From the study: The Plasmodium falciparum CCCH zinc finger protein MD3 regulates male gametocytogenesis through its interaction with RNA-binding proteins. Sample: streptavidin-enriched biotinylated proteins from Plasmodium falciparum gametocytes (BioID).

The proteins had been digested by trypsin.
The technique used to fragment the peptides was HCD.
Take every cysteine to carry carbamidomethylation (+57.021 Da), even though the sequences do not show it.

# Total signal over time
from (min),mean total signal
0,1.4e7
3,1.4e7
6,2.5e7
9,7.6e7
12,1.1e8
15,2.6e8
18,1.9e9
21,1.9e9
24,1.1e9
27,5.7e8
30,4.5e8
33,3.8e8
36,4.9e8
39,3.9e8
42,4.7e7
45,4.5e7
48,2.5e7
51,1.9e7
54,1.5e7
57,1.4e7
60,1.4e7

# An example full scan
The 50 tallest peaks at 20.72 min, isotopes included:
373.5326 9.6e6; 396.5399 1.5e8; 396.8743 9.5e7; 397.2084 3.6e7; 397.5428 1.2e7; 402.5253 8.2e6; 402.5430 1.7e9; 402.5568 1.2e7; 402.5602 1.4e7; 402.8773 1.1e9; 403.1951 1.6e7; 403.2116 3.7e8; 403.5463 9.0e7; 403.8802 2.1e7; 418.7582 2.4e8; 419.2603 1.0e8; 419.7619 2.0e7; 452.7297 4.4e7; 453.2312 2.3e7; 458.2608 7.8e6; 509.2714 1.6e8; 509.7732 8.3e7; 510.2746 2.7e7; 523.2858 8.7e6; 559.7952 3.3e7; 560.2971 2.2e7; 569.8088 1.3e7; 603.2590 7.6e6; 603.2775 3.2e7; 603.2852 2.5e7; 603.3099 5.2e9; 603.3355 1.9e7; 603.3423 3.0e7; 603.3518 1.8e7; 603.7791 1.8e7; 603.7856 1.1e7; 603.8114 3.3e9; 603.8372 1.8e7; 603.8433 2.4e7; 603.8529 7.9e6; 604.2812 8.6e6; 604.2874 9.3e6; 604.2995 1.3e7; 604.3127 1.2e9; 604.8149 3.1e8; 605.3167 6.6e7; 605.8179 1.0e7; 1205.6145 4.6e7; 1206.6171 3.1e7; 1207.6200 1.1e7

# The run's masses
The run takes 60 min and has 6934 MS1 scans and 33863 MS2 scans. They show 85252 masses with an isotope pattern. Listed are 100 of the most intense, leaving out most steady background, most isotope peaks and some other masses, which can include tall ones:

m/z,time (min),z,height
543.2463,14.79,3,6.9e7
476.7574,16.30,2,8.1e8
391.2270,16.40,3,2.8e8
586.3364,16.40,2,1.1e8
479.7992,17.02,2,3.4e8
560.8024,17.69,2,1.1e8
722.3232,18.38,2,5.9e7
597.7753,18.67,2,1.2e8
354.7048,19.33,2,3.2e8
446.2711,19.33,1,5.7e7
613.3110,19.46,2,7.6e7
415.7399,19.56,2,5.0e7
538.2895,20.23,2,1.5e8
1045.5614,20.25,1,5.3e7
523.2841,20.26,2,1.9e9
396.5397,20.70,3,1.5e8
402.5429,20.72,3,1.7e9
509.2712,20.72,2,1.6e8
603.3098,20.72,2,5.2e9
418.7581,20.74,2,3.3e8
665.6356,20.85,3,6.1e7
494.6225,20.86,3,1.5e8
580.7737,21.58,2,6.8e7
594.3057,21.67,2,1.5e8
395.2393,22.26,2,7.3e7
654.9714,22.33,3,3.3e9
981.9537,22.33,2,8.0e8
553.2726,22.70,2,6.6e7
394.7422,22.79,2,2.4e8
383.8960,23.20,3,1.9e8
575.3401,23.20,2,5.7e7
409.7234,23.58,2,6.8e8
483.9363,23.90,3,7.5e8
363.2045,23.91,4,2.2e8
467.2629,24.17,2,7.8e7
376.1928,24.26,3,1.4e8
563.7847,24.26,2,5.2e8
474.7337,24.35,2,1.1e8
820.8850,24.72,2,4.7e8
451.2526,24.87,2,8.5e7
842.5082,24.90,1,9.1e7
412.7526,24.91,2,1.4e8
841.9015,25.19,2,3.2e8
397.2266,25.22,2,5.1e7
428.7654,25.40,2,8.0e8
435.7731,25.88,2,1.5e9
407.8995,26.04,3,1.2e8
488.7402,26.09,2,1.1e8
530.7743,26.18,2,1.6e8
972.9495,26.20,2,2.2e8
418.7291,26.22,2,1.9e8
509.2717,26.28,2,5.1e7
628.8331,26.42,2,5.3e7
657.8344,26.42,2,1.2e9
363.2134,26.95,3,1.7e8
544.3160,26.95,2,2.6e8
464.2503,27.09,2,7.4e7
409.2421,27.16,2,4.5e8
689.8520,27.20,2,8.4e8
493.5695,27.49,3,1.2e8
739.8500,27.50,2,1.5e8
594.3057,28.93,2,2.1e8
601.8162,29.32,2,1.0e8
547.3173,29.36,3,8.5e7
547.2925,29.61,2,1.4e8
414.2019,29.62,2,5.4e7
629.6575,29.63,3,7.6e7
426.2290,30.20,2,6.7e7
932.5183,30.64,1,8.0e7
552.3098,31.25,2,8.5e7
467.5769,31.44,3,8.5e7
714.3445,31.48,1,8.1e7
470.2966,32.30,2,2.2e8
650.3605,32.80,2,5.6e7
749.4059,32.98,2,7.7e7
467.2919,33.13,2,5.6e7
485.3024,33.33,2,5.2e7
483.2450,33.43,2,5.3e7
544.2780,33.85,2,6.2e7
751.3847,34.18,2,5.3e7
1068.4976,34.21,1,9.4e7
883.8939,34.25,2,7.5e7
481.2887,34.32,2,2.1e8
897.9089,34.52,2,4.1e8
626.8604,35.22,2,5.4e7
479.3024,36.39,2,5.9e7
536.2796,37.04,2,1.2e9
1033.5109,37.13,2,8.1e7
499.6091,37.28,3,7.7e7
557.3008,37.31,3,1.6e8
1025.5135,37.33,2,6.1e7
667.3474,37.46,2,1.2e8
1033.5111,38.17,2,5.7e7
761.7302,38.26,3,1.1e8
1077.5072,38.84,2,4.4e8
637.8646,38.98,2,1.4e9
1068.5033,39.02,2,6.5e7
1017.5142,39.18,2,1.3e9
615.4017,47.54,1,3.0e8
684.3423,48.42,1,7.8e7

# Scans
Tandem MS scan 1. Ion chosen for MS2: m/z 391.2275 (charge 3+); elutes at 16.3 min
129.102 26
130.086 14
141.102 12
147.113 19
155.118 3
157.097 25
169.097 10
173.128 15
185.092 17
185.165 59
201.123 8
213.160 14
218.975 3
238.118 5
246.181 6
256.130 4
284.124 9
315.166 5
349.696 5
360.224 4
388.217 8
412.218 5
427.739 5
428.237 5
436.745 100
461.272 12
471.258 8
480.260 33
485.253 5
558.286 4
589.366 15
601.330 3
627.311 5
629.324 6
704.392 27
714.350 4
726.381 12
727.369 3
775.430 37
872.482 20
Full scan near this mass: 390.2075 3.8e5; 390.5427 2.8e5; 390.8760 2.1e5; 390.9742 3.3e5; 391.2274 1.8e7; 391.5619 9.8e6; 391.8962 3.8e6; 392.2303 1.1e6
Marked peaks: 129.102 [y(1)-H2O], 130.086 [y(1)-NH3], 141.102 [int. PA-CO], 147.113 [y(1)], 157.097 [int. SP-CO], 169.097 [int. PA], 173.128 [int. LS-CO], 185.092 [int. SP], 185.165 [a(2)], 201.123 [int. LS], 213.160 [b(2)], 238.118 [int. SPA-H2O], 246.181 [y(2)], 256.130 [int. SPA], 284.124 [int. PAD], 315.166 [int. ADK], 360.224 [y(3)], 388.217 [y(7)++], 412.218 [int. PADK], 427.739 [y(8)-H2O++], 428.237 [y(8)-NH3++], 436.745 [y(8)++], 461.272 [y(4)], 471.258 [y(9)-H2O++], 480.260 [y(9)++], 589.366 [y(5)], 627.311 [int. PADKTN], 704.392 [y(6)], 775.430 [y(7)], 872.482 [y(8)]
Match: VLSPADKTNVK - 0.99

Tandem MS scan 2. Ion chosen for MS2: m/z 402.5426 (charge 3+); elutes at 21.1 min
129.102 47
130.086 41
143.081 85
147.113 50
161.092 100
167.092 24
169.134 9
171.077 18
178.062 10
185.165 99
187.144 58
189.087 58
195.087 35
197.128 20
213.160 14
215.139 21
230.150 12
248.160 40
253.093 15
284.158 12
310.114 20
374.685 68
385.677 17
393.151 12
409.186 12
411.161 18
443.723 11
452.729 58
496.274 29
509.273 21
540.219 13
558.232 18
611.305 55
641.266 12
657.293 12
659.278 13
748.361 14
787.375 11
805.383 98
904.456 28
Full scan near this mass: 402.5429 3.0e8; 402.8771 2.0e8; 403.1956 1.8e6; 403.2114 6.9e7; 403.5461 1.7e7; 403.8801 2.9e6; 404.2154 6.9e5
Marked peaks: 129.102 [y(1)-H2O], 130.086 [y(1)-NH3], 147.113 [y(1)], 161.092 [a(2)], 167.092 [int. GH-CO], 171.077 [b(2)-H2O], 185.165 [int. LV-CO], 187.144 [int. TL-CO], 189.087 [b(2)], 195.087 [int. GH], 197.128 [int. TL-H2O], 213.160 [int. LV], 215.139 [int. TL], 230.150 [y(2)-H2O], 248.160 [y(2)], 253.093 [int. HD], 284.158 [b(3)-H2O], 310.114 [int. GHD], 374.685 [y(6)++], 411.161 [int. GHDT], 443.723 [y(8)-H2O++], 452.729 [y(8)++], 496.274 [y(4)], 509.273 [y(9)++], 611.305 [y(5)], 748.361 [y(6)], 787.375 [y(7)-H2O], 805.383 [y(7)], 904.456 [y(8)]
Match: STLVGHDTFTK - 0.99

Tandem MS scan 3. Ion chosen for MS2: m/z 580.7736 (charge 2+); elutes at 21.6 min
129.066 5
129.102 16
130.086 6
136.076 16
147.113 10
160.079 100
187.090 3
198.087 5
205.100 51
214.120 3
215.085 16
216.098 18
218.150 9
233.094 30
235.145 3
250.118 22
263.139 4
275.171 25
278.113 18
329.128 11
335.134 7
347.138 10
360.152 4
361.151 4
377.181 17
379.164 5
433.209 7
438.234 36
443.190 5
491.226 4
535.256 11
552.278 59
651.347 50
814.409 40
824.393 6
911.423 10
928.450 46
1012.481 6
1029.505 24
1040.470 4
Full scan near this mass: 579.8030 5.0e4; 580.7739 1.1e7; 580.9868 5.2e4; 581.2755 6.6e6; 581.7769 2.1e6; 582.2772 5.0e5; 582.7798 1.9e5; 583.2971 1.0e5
Marked peaks: 129.066 [int. GA], 129.102 [y(1)-H2O], 130.086 [y(1)-NH3], 136.076 [immonium Y], 147.113 [y(1)], 198.087 [int. TN-H2O], 205.100 [a(2)], 214.120 [int. VN], 215.085 [b(2)-H2O], 216.098 [int. TN], 218.150 [y(2)], 233.094 [b(2)], 235.145 [int. YV-CO], 250.118 [int. NY-CO], 263.139 [int. YV], 275.171 [y(3)], 278.113 [int. NY], 329.128 [b(3)-H2O], 335.134 [int. NYG], 347.138 [b(3)], 361.151 [int. TNY-H2O], 377.181 [int. NYV], 379.164 [int. TNY], 438.234 [y(4)], 491.226 [int. NYVN], 535.256 [y(5)-NH3], 552.278 [y(5)], 651.347 [y(6)], 814.409 [y(7)], 911.423 [y(8)-NH3], 928.450 [y(8)], 1012.481 [y(9)-NH3], 1029.505 [y(9)]
Match: MTNYVNYGAK - 0.99

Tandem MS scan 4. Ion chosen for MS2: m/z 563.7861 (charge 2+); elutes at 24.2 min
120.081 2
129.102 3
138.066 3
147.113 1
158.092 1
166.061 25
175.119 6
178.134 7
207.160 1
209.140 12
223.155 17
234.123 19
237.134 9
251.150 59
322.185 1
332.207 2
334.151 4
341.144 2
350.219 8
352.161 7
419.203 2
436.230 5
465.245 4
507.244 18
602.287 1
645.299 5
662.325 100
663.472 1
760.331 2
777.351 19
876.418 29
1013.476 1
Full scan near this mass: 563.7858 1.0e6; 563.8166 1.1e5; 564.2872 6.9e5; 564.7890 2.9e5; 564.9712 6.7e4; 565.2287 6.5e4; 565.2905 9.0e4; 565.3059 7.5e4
Marked peaks: 120.081 [immonium F], 158.092 [y(1)-NH3], 175.119 [y(1)], 209.140 [int. HV-CO], 223.155 [a(2)], 237.134 [int. HV], 251.150 [b(2)], 322.185 [y(2)], 332.207 [b(3)-H2O], 341.144 [int. PEN], 350.219 [b(3)], 352.161 [int. HVD], 419.203 [y(3)-NH3], 436.230 [y(3)], 465.245 [b(4)], 507.244 [y(8)++], 645.299 [y(5)-NH3], 662.325 [y(5)], 760.331 [y(6)-NH3], 777.351 [y(6)], 876.418 [y(7)], 1013.476 [y(8)]
Match: LHVDPENFR - 0.99

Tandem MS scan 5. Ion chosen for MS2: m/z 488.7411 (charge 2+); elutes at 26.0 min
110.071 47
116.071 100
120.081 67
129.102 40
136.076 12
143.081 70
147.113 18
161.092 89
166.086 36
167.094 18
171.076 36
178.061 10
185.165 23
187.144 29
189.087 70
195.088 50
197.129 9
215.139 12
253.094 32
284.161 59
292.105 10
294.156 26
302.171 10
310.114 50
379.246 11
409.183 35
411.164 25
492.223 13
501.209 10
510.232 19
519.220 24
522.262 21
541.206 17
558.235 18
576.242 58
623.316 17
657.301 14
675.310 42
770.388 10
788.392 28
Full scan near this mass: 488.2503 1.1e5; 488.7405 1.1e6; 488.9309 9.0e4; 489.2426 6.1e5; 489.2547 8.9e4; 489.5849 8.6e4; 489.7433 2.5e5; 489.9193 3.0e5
Compared with scan 2, this peptide measures about 229.14 Da lighter. Shared peaks include scan 2's b(2). Moved by the same mass: scan 2's y(6) to 519.220 (y(4) here), y(7) to 576.242 (y(5) here), y(8) to 675.310 (y(6) here).
Marked peaks: 110.071 [immonium H], 120.081 [immonium F], 161.092 [a(2)], 166.086 [y(1)], 167.094 [int. GH-CO], 171.076 [b(2)-H2O], 187.144 [int. TL-CO], 189.087 [b(2)], 195.088 [int. GH], 197.129 [int. TL-H2O], 215.139 [int. TL], 253.094 [int. HD], 284.161 [b(3)-H2O], 294.156 [int. VGH], 302.171 [b(3)], 310.114 [int. GHD], 409.183 [int. VGHD], 411.164 [int. GHDT], 501.209 [y(4)-H2O], 519.220 [y(4)], 558.235 [y(5)-H2O], 576.242 [y(5)], 657.301 [y(6)-H2O], 675.310 [y(6)], 770.388 [y(7)-H2O], 788.392 [y(7)]
Match: STLVGHDTF - 0.99

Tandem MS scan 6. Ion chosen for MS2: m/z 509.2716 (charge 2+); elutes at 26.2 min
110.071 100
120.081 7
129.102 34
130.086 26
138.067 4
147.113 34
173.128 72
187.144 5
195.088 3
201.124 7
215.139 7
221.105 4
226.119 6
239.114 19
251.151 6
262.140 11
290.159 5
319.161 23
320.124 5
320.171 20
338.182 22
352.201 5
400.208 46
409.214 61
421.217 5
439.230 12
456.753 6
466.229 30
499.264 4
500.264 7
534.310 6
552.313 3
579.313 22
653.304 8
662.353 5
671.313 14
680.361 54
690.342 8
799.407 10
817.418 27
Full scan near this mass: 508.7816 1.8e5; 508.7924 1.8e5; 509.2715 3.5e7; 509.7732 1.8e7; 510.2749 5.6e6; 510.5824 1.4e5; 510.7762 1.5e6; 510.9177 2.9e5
Marked peaks: 110.071 [immonium H], 120.081 [immonium F], 129.102 [y(1)-H2O], 130.086 [y(1)-NH3], 147.113 [y(1)], 173.128 [a(2)], 187.144 [int. TL-CO], 201.124 [b(2)], 215.139 [int. TL], 221.105 [int. HT-H2O], 239.114 [int. HT], 251.151 [int. LH], 262.140 [y(2)], 290.159 [y(5)++], 319.161 [y(3)], 320.124 [int. FGD], 320.171 [b(3)-H2O], 338.182 [b(3)], 352.201 [int. LHT], 400.208 [y(7)-H2O++], 409.214 [y(7)++], 421.217 [b(4)-H2O], 439.230 [b(4)], 456.753 [y(8)-H2O++], 466.229 [y(4)], 499.264 [int. HTLF], 500.264 [parent-H2O++], 552.313 [b(5)], 579.313 [y(5)], 662.353 [y(6)-H2O], 680.361 [y(6)], 799.407 [y(7)-H2O], 817.418 [y(7)]
Match: SLHTLFGDK - 0.99

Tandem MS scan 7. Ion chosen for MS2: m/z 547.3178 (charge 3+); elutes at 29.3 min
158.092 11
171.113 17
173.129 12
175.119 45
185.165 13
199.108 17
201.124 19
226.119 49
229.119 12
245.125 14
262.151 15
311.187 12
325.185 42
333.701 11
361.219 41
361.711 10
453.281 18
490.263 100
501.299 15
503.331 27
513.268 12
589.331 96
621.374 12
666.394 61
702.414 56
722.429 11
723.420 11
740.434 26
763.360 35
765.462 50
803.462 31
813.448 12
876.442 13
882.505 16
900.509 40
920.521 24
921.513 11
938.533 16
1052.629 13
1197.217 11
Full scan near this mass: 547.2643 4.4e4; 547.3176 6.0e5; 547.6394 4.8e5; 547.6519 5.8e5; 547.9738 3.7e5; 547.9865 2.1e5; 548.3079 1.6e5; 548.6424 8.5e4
Marked peaks: 158.092 [y(1)-NH3], 171.113 [int. TP-CO], 175.119 [y(1)], 199.108 [int. TP], 201.124 [int. VE-CO], 226.119 [int. PQ], 229.119 [int. VE], 245.125 [y(2)-NH3], 262.151 [y(2)], 311.187 [b(6)-H2O++], 325.185 [int. VPQ], 361.219 [y(3)], 361.711 [b(7)-H2O++], 453.281 [b(4)], 490.263 [y(4)], 513.268 [int. PQVST], 589.331 [y(5)], 621.374 [b(6)-H2O], 702.414 [y(6)], 740.434 [b(7)], 803.462 [y(7)], 882.505 [y(8)-H2O], 900.509 [y(8)], 920.521 [b(9)-H2O], 921.513 [b(9)-NH3], 938.533 [b(9)]
Match: KVPQVSTPTLVEVSR - 0.99

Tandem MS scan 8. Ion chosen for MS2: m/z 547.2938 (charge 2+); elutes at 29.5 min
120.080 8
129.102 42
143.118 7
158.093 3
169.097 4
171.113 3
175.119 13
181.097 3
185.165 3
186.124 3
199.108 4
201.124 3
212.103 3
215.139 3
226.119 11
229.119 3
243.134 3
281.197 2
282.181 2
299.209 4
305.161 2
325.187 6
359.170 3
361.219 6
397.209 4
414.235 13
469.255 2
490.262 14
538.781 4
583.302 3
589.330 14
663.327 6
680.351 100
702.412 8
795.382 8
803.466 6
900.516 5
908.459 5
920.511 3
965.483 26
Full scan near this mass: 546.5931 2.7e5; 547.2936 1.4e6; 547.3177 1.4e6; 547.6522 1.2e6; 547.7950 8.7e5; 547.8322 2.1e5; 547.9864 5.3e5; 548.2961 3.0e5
Marked peaks: 120.080 [immonium F], 143.118 [int. GL-CO], 158.093 [y(1)-NH3], 169.097 [b(2)-NH3], 171.113 [int. GL], 175.119 [y(1)], 186.124 [b(2)], 199.108 [b(4)-NH3++], 201.124 [int. LD-CO], 212.103 [int. PN], 229.119 [int. LD], 281.197 [b(3)-H2O], 282.181 [b(3)-NH3], 299.209 [b(3)], 305.161 [y(2)-NH3], 359.170 [int. PNF], 397.209 [b(4)-NH3], 414.235 [b(4)], 469.255 [y(3)], 538.781 [parent-NH3++], 583.302 [y(4)], 663.327 [y(5)-NH3], 680.351 [y(5)], 795.382 [y(6)], 908.459 [y(7)], 965.483 [y(8)]
Match: KGLDPNFFR - 0.99
Likely co-fragmented peptide: KVPQVSTPTLVEVSR (3+, m/z 547.32): 361.219 [y(3)], 490.262 [y(4)], 589.330 [y(5)], 702.412 [y(6)], 803.466 [y(7)], 900.516 [y(8)]

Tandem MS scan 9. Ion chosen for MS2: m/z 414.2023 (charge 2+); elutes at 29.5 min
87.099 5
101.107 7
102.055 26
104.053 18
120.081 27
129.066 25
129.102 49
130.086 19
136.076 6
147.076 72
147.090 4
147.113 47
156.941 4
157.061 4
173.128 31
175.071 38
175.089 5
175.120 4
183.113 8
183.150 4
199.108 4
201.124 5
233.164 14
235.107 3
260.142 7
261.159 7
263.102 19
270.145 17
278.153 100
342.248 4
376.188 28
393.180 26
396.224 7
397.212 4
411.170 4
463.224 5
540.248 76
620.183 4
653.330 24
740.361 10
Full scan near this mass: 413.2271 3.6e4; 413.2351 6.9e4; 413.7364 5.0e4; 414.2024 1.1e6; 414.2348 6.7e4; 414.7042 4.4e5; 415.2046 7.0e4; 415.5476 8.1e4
Marked peaks: 101.107 [immonium K], 104.053 [immonium M], 120.081 [immonium F], 129.102 [y(1)-H2O], 130.086 [y(1)-NH3], 147.076 [a(2)], 147.113 [y(1)], 157.061 [b(2)-H2O], 173.128 [int. SI-CO], 175.071 [b(2)], 183.113 [int. SI-H2O], 201.124 [int. SI], 233.164 [int. IF-CO], 235.107 [int. FD-CO], 260.142 [y(2)-H2O], 261.159 [int. IF], 263.102 [int. FD], 270.145 [b(3)-H2O], 278.153 [y(2)], 376.188 [int. IFD], 393.180 [y(3)], 540.248 [y(4)], 653.330 [y(5)], 740.361 [y(6)]
Match: SSIFDMK - 0.99

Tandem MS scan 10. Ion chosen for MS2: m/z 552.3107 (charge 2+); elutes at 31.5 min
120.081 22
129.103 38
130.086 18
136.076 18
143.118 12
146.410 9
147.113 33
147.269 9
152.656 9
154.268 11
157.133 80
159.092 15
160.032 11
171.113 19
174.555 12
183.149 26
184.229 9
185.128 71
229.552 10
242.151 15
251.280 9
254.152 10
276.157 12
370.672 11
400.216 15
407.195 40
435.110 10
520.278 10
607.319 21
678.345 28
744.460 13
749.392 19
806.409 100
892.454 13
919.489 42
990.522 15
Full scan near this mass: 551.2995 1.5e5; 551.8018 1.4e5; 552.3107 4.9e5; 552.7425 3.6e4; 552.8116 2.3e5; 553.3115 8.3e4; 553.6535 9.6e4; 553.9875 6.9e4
Marked peaks: 129.103 [y(1)-H2O], 130.086 [y(1)-NH3], 143.118 [int. IG-CO], 147.113 [y(1)], 157.133 [a(2)], 171.113 [int. IG], 185.128 [b(2)], 242.151 [int. AIG], 276.157 [y(2)], 407.195 [y(3)], 520.278 [y(4)], 607.319 [y(5)], 678.345 [y(6)], 749.392 [y(7)], 806.409 [y(8)], 919.489 [y(9)], 990.522 [y(10)]
Match: IAIGAASIMEK - 0.99

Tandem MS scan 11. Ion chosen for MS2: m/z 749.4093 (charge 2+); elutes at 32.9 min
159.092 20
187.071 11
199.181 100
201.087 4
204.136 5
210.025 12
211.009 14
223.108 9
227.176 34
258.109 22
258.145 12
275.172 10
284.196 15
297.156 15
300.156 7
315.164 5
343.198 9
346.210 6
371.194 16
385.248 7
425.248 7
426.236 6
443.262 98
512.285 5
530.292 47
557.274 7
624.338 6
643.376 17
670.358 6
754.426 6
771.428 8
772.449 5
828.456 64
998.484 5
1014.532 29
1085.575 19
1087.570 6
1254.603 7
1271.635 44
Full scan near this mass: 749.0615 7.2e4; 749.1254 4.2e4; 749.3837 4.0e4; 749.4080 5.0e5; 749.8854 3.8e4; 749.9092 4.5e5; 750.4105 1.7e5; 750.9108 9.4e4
Marked peaks: 159.092 [immonium W], 187.071 [int. GE], 199.181 [a(2)], 201.087 [int. EA], 227.176 [b(2)], 258.109 [int. GEA], 258.145 [y(2)-NH3], 275.172 [y(2)], 284.196 [b(3)], 297.156 [int. PAQ], 300.156 [int. IGE], 346.210 [y(3)], 371.194 [int. IGEA], 425.248 [y(4)-H2O], 426.236 [y(4)-NH3], 443.262 [y(4)], 512.285 [y(5)-H2O], 530.292 [y(5)], 643.376 [y(6)], 670.358 [b(6)], 771.428 [y(7)], 828.456 [y(8)], 1014.532 [y(9)], 1085.575 [y(10)], 1254.603 [y(12)-NH3], 1271.635 [y(12)]
Match: LIGEAWGQLSPAQK - 0.99

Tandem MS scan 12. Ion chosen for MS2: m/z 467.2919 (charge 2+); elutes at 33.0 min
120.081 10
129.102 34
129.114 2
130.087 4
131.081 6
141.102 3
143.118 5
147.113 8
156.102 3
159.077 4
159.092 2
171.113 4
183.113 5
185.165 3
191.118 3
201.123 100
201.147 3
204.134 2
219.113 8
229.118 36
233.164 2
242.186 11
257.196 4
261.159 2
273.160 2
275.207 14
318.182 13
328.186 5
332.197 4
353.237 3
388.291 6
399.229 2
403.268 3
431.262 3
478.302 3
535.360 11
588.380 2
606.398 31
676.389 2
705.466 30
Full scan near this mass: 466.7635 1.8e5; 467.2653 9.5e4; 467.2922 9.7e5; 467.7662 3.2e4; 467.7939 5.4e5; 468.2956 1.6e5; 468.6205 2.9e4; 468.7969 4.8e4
Marked peaks: 120.081 [immonium F], 129.102 [y(1)-H2O], 130.087 [y(1)-NH3], 143.118 [int. VA-CO], 147.113 [y(1)], 171.113 [int. VA], 191.118 [int. AF-CO], 201.123 [a(2)], 219.113 [int. AF], 229.118 [b(2)], 233.164 [int. FL-CO], 242.186 [int. LK], 257.196 [y(2)-H2O], 261.159 [int. FL], 275.207 [y(2)], 318.182 [int. VAF], 328.186 [b(3)], 332.197 [int. AFL], 353.237 [y(6)++], 388.291 [y(3)], 431.262 [int. LVAF], 535.360 [y(4)], 606.398 [y(5)], 705.466 [y(6)]
Match: DLVAFLKK - 0.99

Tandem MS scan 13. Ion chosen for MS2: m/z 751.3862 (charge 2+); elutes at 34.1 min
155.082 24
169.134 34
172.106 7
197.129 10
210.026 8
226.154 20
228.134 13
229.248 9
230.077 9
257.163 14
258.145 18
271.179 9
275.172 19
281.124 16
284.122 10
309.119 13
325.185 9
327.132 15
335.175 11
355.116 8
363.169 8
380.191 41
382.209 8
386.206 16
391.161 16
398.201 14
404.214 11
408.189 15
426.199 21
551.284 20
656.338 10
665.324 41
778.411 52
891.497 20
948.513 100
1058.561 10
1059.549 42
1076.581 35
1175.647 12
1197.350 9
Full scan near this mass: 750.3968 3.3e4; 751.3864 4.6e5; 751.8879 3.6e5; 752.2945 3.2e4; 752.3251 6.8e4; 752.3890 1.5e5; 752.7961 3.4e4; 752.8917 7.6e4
Marked peaks: 155.082 [int. GP], 169.134 [int. PV-CO], 197.129 [int. PV], 228.134 [int. VQ], 230.077 [b(3)], 257.163 [y(2)-H2O], 258.145 [y(2)-NH3], 275.172 [y(2)], 309.119 [b(4)-H2O], 325.185 [int. PVQ], 327.132 [b(4)], 382.209 [int. GPVQ], 386.206 [y(3)-H2O], 391.161 [int. NFE], 398.201 [a(5)], 404.214 [y(3)], 408.189 [b(5)-H2O], 426.199 [b(5)], 551.284 [y(4)], 665.324 [y(5)], 778.411 [y(6)], 891.497 [y(7)], 948.513 [y(8)], 1058.561 [y(9)-H2O], 1059.549 [y(9)-NH3], 1076.581 [y(9)], 1175.647 [y(10)]
Match: GDGPVQGIINFEQK - 0.99

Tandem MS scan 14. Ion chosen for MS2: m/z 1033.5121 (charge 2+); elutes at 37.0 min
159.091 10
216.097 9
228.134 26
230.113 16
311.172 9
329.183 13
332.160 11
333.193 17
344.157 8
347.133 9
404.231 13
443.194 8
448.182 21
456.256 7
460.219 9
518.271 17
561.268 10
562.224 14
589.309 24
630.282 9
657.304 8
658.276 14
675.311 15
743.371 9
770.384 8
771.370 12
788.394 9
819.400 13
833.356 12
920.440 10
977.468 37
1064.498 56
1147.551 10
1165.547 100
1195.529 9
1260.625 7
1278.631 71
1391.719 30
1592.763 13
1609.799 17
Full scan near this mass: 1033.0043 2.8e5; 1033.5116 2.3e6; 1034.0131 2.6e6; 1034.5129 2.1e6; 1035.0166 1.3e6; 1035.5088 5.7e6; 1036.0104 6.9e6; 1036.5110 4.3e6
Marked peaks: 159.091 [immonium W], 216.097 [int. NT], 228.134 [b(2)], 230.113 [int. TQ], 311.172 [b(3)-H2O], 329.183 [b(3)], 332.160 [int. W(+31.99)L], 333.193 [y(2)], 344.157 [int. NTQ], 347.133 [int. QW(+31.99)], 404.231 [y(3)], 448.182 [int. TQW(+31.99)], 460.219 [int. QW(+31.99)L], 518.271 [y(4)], 561.268 [int. TQW(+31.99)L], 562.224 [int. NTQW(+31.99)], 589.309 [y(5)], 657.304 [b(5)-H2O], 658.276 [b(5)-NH3], 675.311 [b(5)], 770.384 [b(6)-H2O], 771.370 [b(6)-NH3], 788.394 [b(6)], 819.400 [y(7)], 920.440 [y(8)], 977.468 [y(9)], 1064.498 [y(10)], 1165.547 [y(11)], 1260.625 [y(12)-H2O], 1278.631 [y(12)], 1391.719 [y(13)], 1592.763 [y(14)-NH3], 1609.799 [y(14)]
Match: INTQW(+31.99)LLTSGTTEANAWK - 0.90

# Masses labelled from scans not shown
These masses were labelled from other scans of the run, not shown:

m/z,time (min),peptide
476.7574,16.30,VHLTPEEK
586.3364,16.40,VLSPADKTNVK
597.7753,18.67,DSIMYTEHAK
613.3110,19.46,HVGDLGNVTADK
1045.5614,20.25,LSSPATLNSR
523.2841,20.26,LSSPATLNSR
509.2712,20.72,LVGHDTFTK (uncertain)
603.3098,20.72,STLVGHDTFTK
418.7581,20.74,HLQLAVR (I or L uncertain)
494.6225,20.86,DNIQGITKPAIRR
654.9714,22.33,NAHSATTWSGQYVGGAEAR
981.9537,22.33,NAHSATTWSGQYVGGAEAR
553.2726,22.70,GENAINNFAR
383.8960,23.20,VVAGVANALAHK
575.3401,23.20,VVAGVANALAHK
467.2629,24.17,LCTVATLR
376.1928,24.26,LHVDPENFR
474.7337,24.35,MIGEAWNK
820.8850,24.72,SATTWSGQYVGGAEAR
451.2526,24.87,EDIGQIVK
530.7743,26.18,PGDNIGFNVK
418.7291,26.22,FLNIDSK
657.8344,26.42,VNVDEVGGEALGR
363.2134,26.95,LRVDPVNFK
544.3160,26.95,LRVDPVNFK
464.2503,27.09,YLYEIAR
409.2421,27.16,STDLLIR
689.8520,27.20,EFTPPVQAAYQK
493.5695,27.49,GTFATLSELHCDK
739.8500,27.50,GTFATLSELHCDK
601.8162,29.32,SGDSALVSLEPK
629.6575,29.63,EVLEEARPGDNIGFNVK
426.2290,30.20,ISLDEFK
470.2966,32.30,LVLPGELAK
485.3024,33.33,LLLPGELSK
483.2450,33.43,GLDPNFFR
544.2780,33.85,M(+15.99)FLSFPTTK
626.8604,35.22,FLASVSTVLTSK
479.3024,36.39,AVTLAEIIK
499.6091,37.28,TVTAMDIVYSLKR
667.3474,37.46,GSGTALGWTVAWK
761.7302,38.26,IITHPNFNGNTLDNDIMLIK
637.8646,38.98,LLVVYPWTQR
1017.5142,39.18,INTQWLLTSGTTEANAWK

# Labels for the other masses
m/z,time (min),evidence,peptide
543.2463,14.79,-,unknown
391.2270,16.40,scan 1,VLSPADKTNVK
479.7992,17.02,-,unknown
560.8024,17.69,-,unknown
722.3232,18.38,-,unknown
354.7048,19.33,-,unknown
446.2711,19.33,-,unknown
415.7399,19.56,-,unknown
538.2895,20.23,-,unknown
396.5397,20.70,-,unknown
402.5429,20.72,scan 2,STLVGHDTFTK
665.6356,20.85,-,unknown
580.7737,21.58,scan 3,MTNYVNYGAK
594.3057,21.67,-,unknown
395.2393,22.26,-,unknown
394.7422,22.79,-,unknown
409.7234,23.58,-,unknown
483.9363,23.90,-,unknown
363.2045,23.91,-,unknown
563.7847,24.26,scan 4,LHVDPENFR
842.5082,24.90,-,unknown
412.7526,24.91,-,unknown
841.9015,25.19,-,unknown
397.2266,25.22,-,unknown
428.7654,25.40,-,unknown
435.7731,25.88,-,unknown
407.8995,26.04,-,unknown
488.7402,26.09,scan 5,STLVGHDTF
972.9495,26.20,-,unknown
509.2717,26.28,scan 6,SLHTLFGDK
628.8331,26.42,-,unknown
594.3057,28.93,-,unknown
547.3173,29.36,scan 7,KVPQVSTPTLVEVSR
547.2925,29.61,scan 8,KGLDPNFFR
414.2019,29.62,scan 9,SSIFDMK
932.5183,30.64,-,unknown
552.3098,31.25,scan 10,IAIGAASIMEK
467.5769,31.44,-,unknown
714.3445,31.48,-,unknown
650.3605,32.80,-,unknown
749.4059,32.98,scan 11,LIGEAWGQLSPAQK
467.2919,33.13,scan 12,DLVAFLKK
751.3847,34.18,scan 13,GDGPVQGIINFEQK
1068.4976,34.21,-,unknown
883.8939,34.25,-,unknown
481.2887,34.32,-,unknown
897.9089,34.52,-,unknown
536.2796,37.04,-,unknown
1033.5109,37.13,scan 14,INTQW(+31.99)LLTSGTTEANAWK
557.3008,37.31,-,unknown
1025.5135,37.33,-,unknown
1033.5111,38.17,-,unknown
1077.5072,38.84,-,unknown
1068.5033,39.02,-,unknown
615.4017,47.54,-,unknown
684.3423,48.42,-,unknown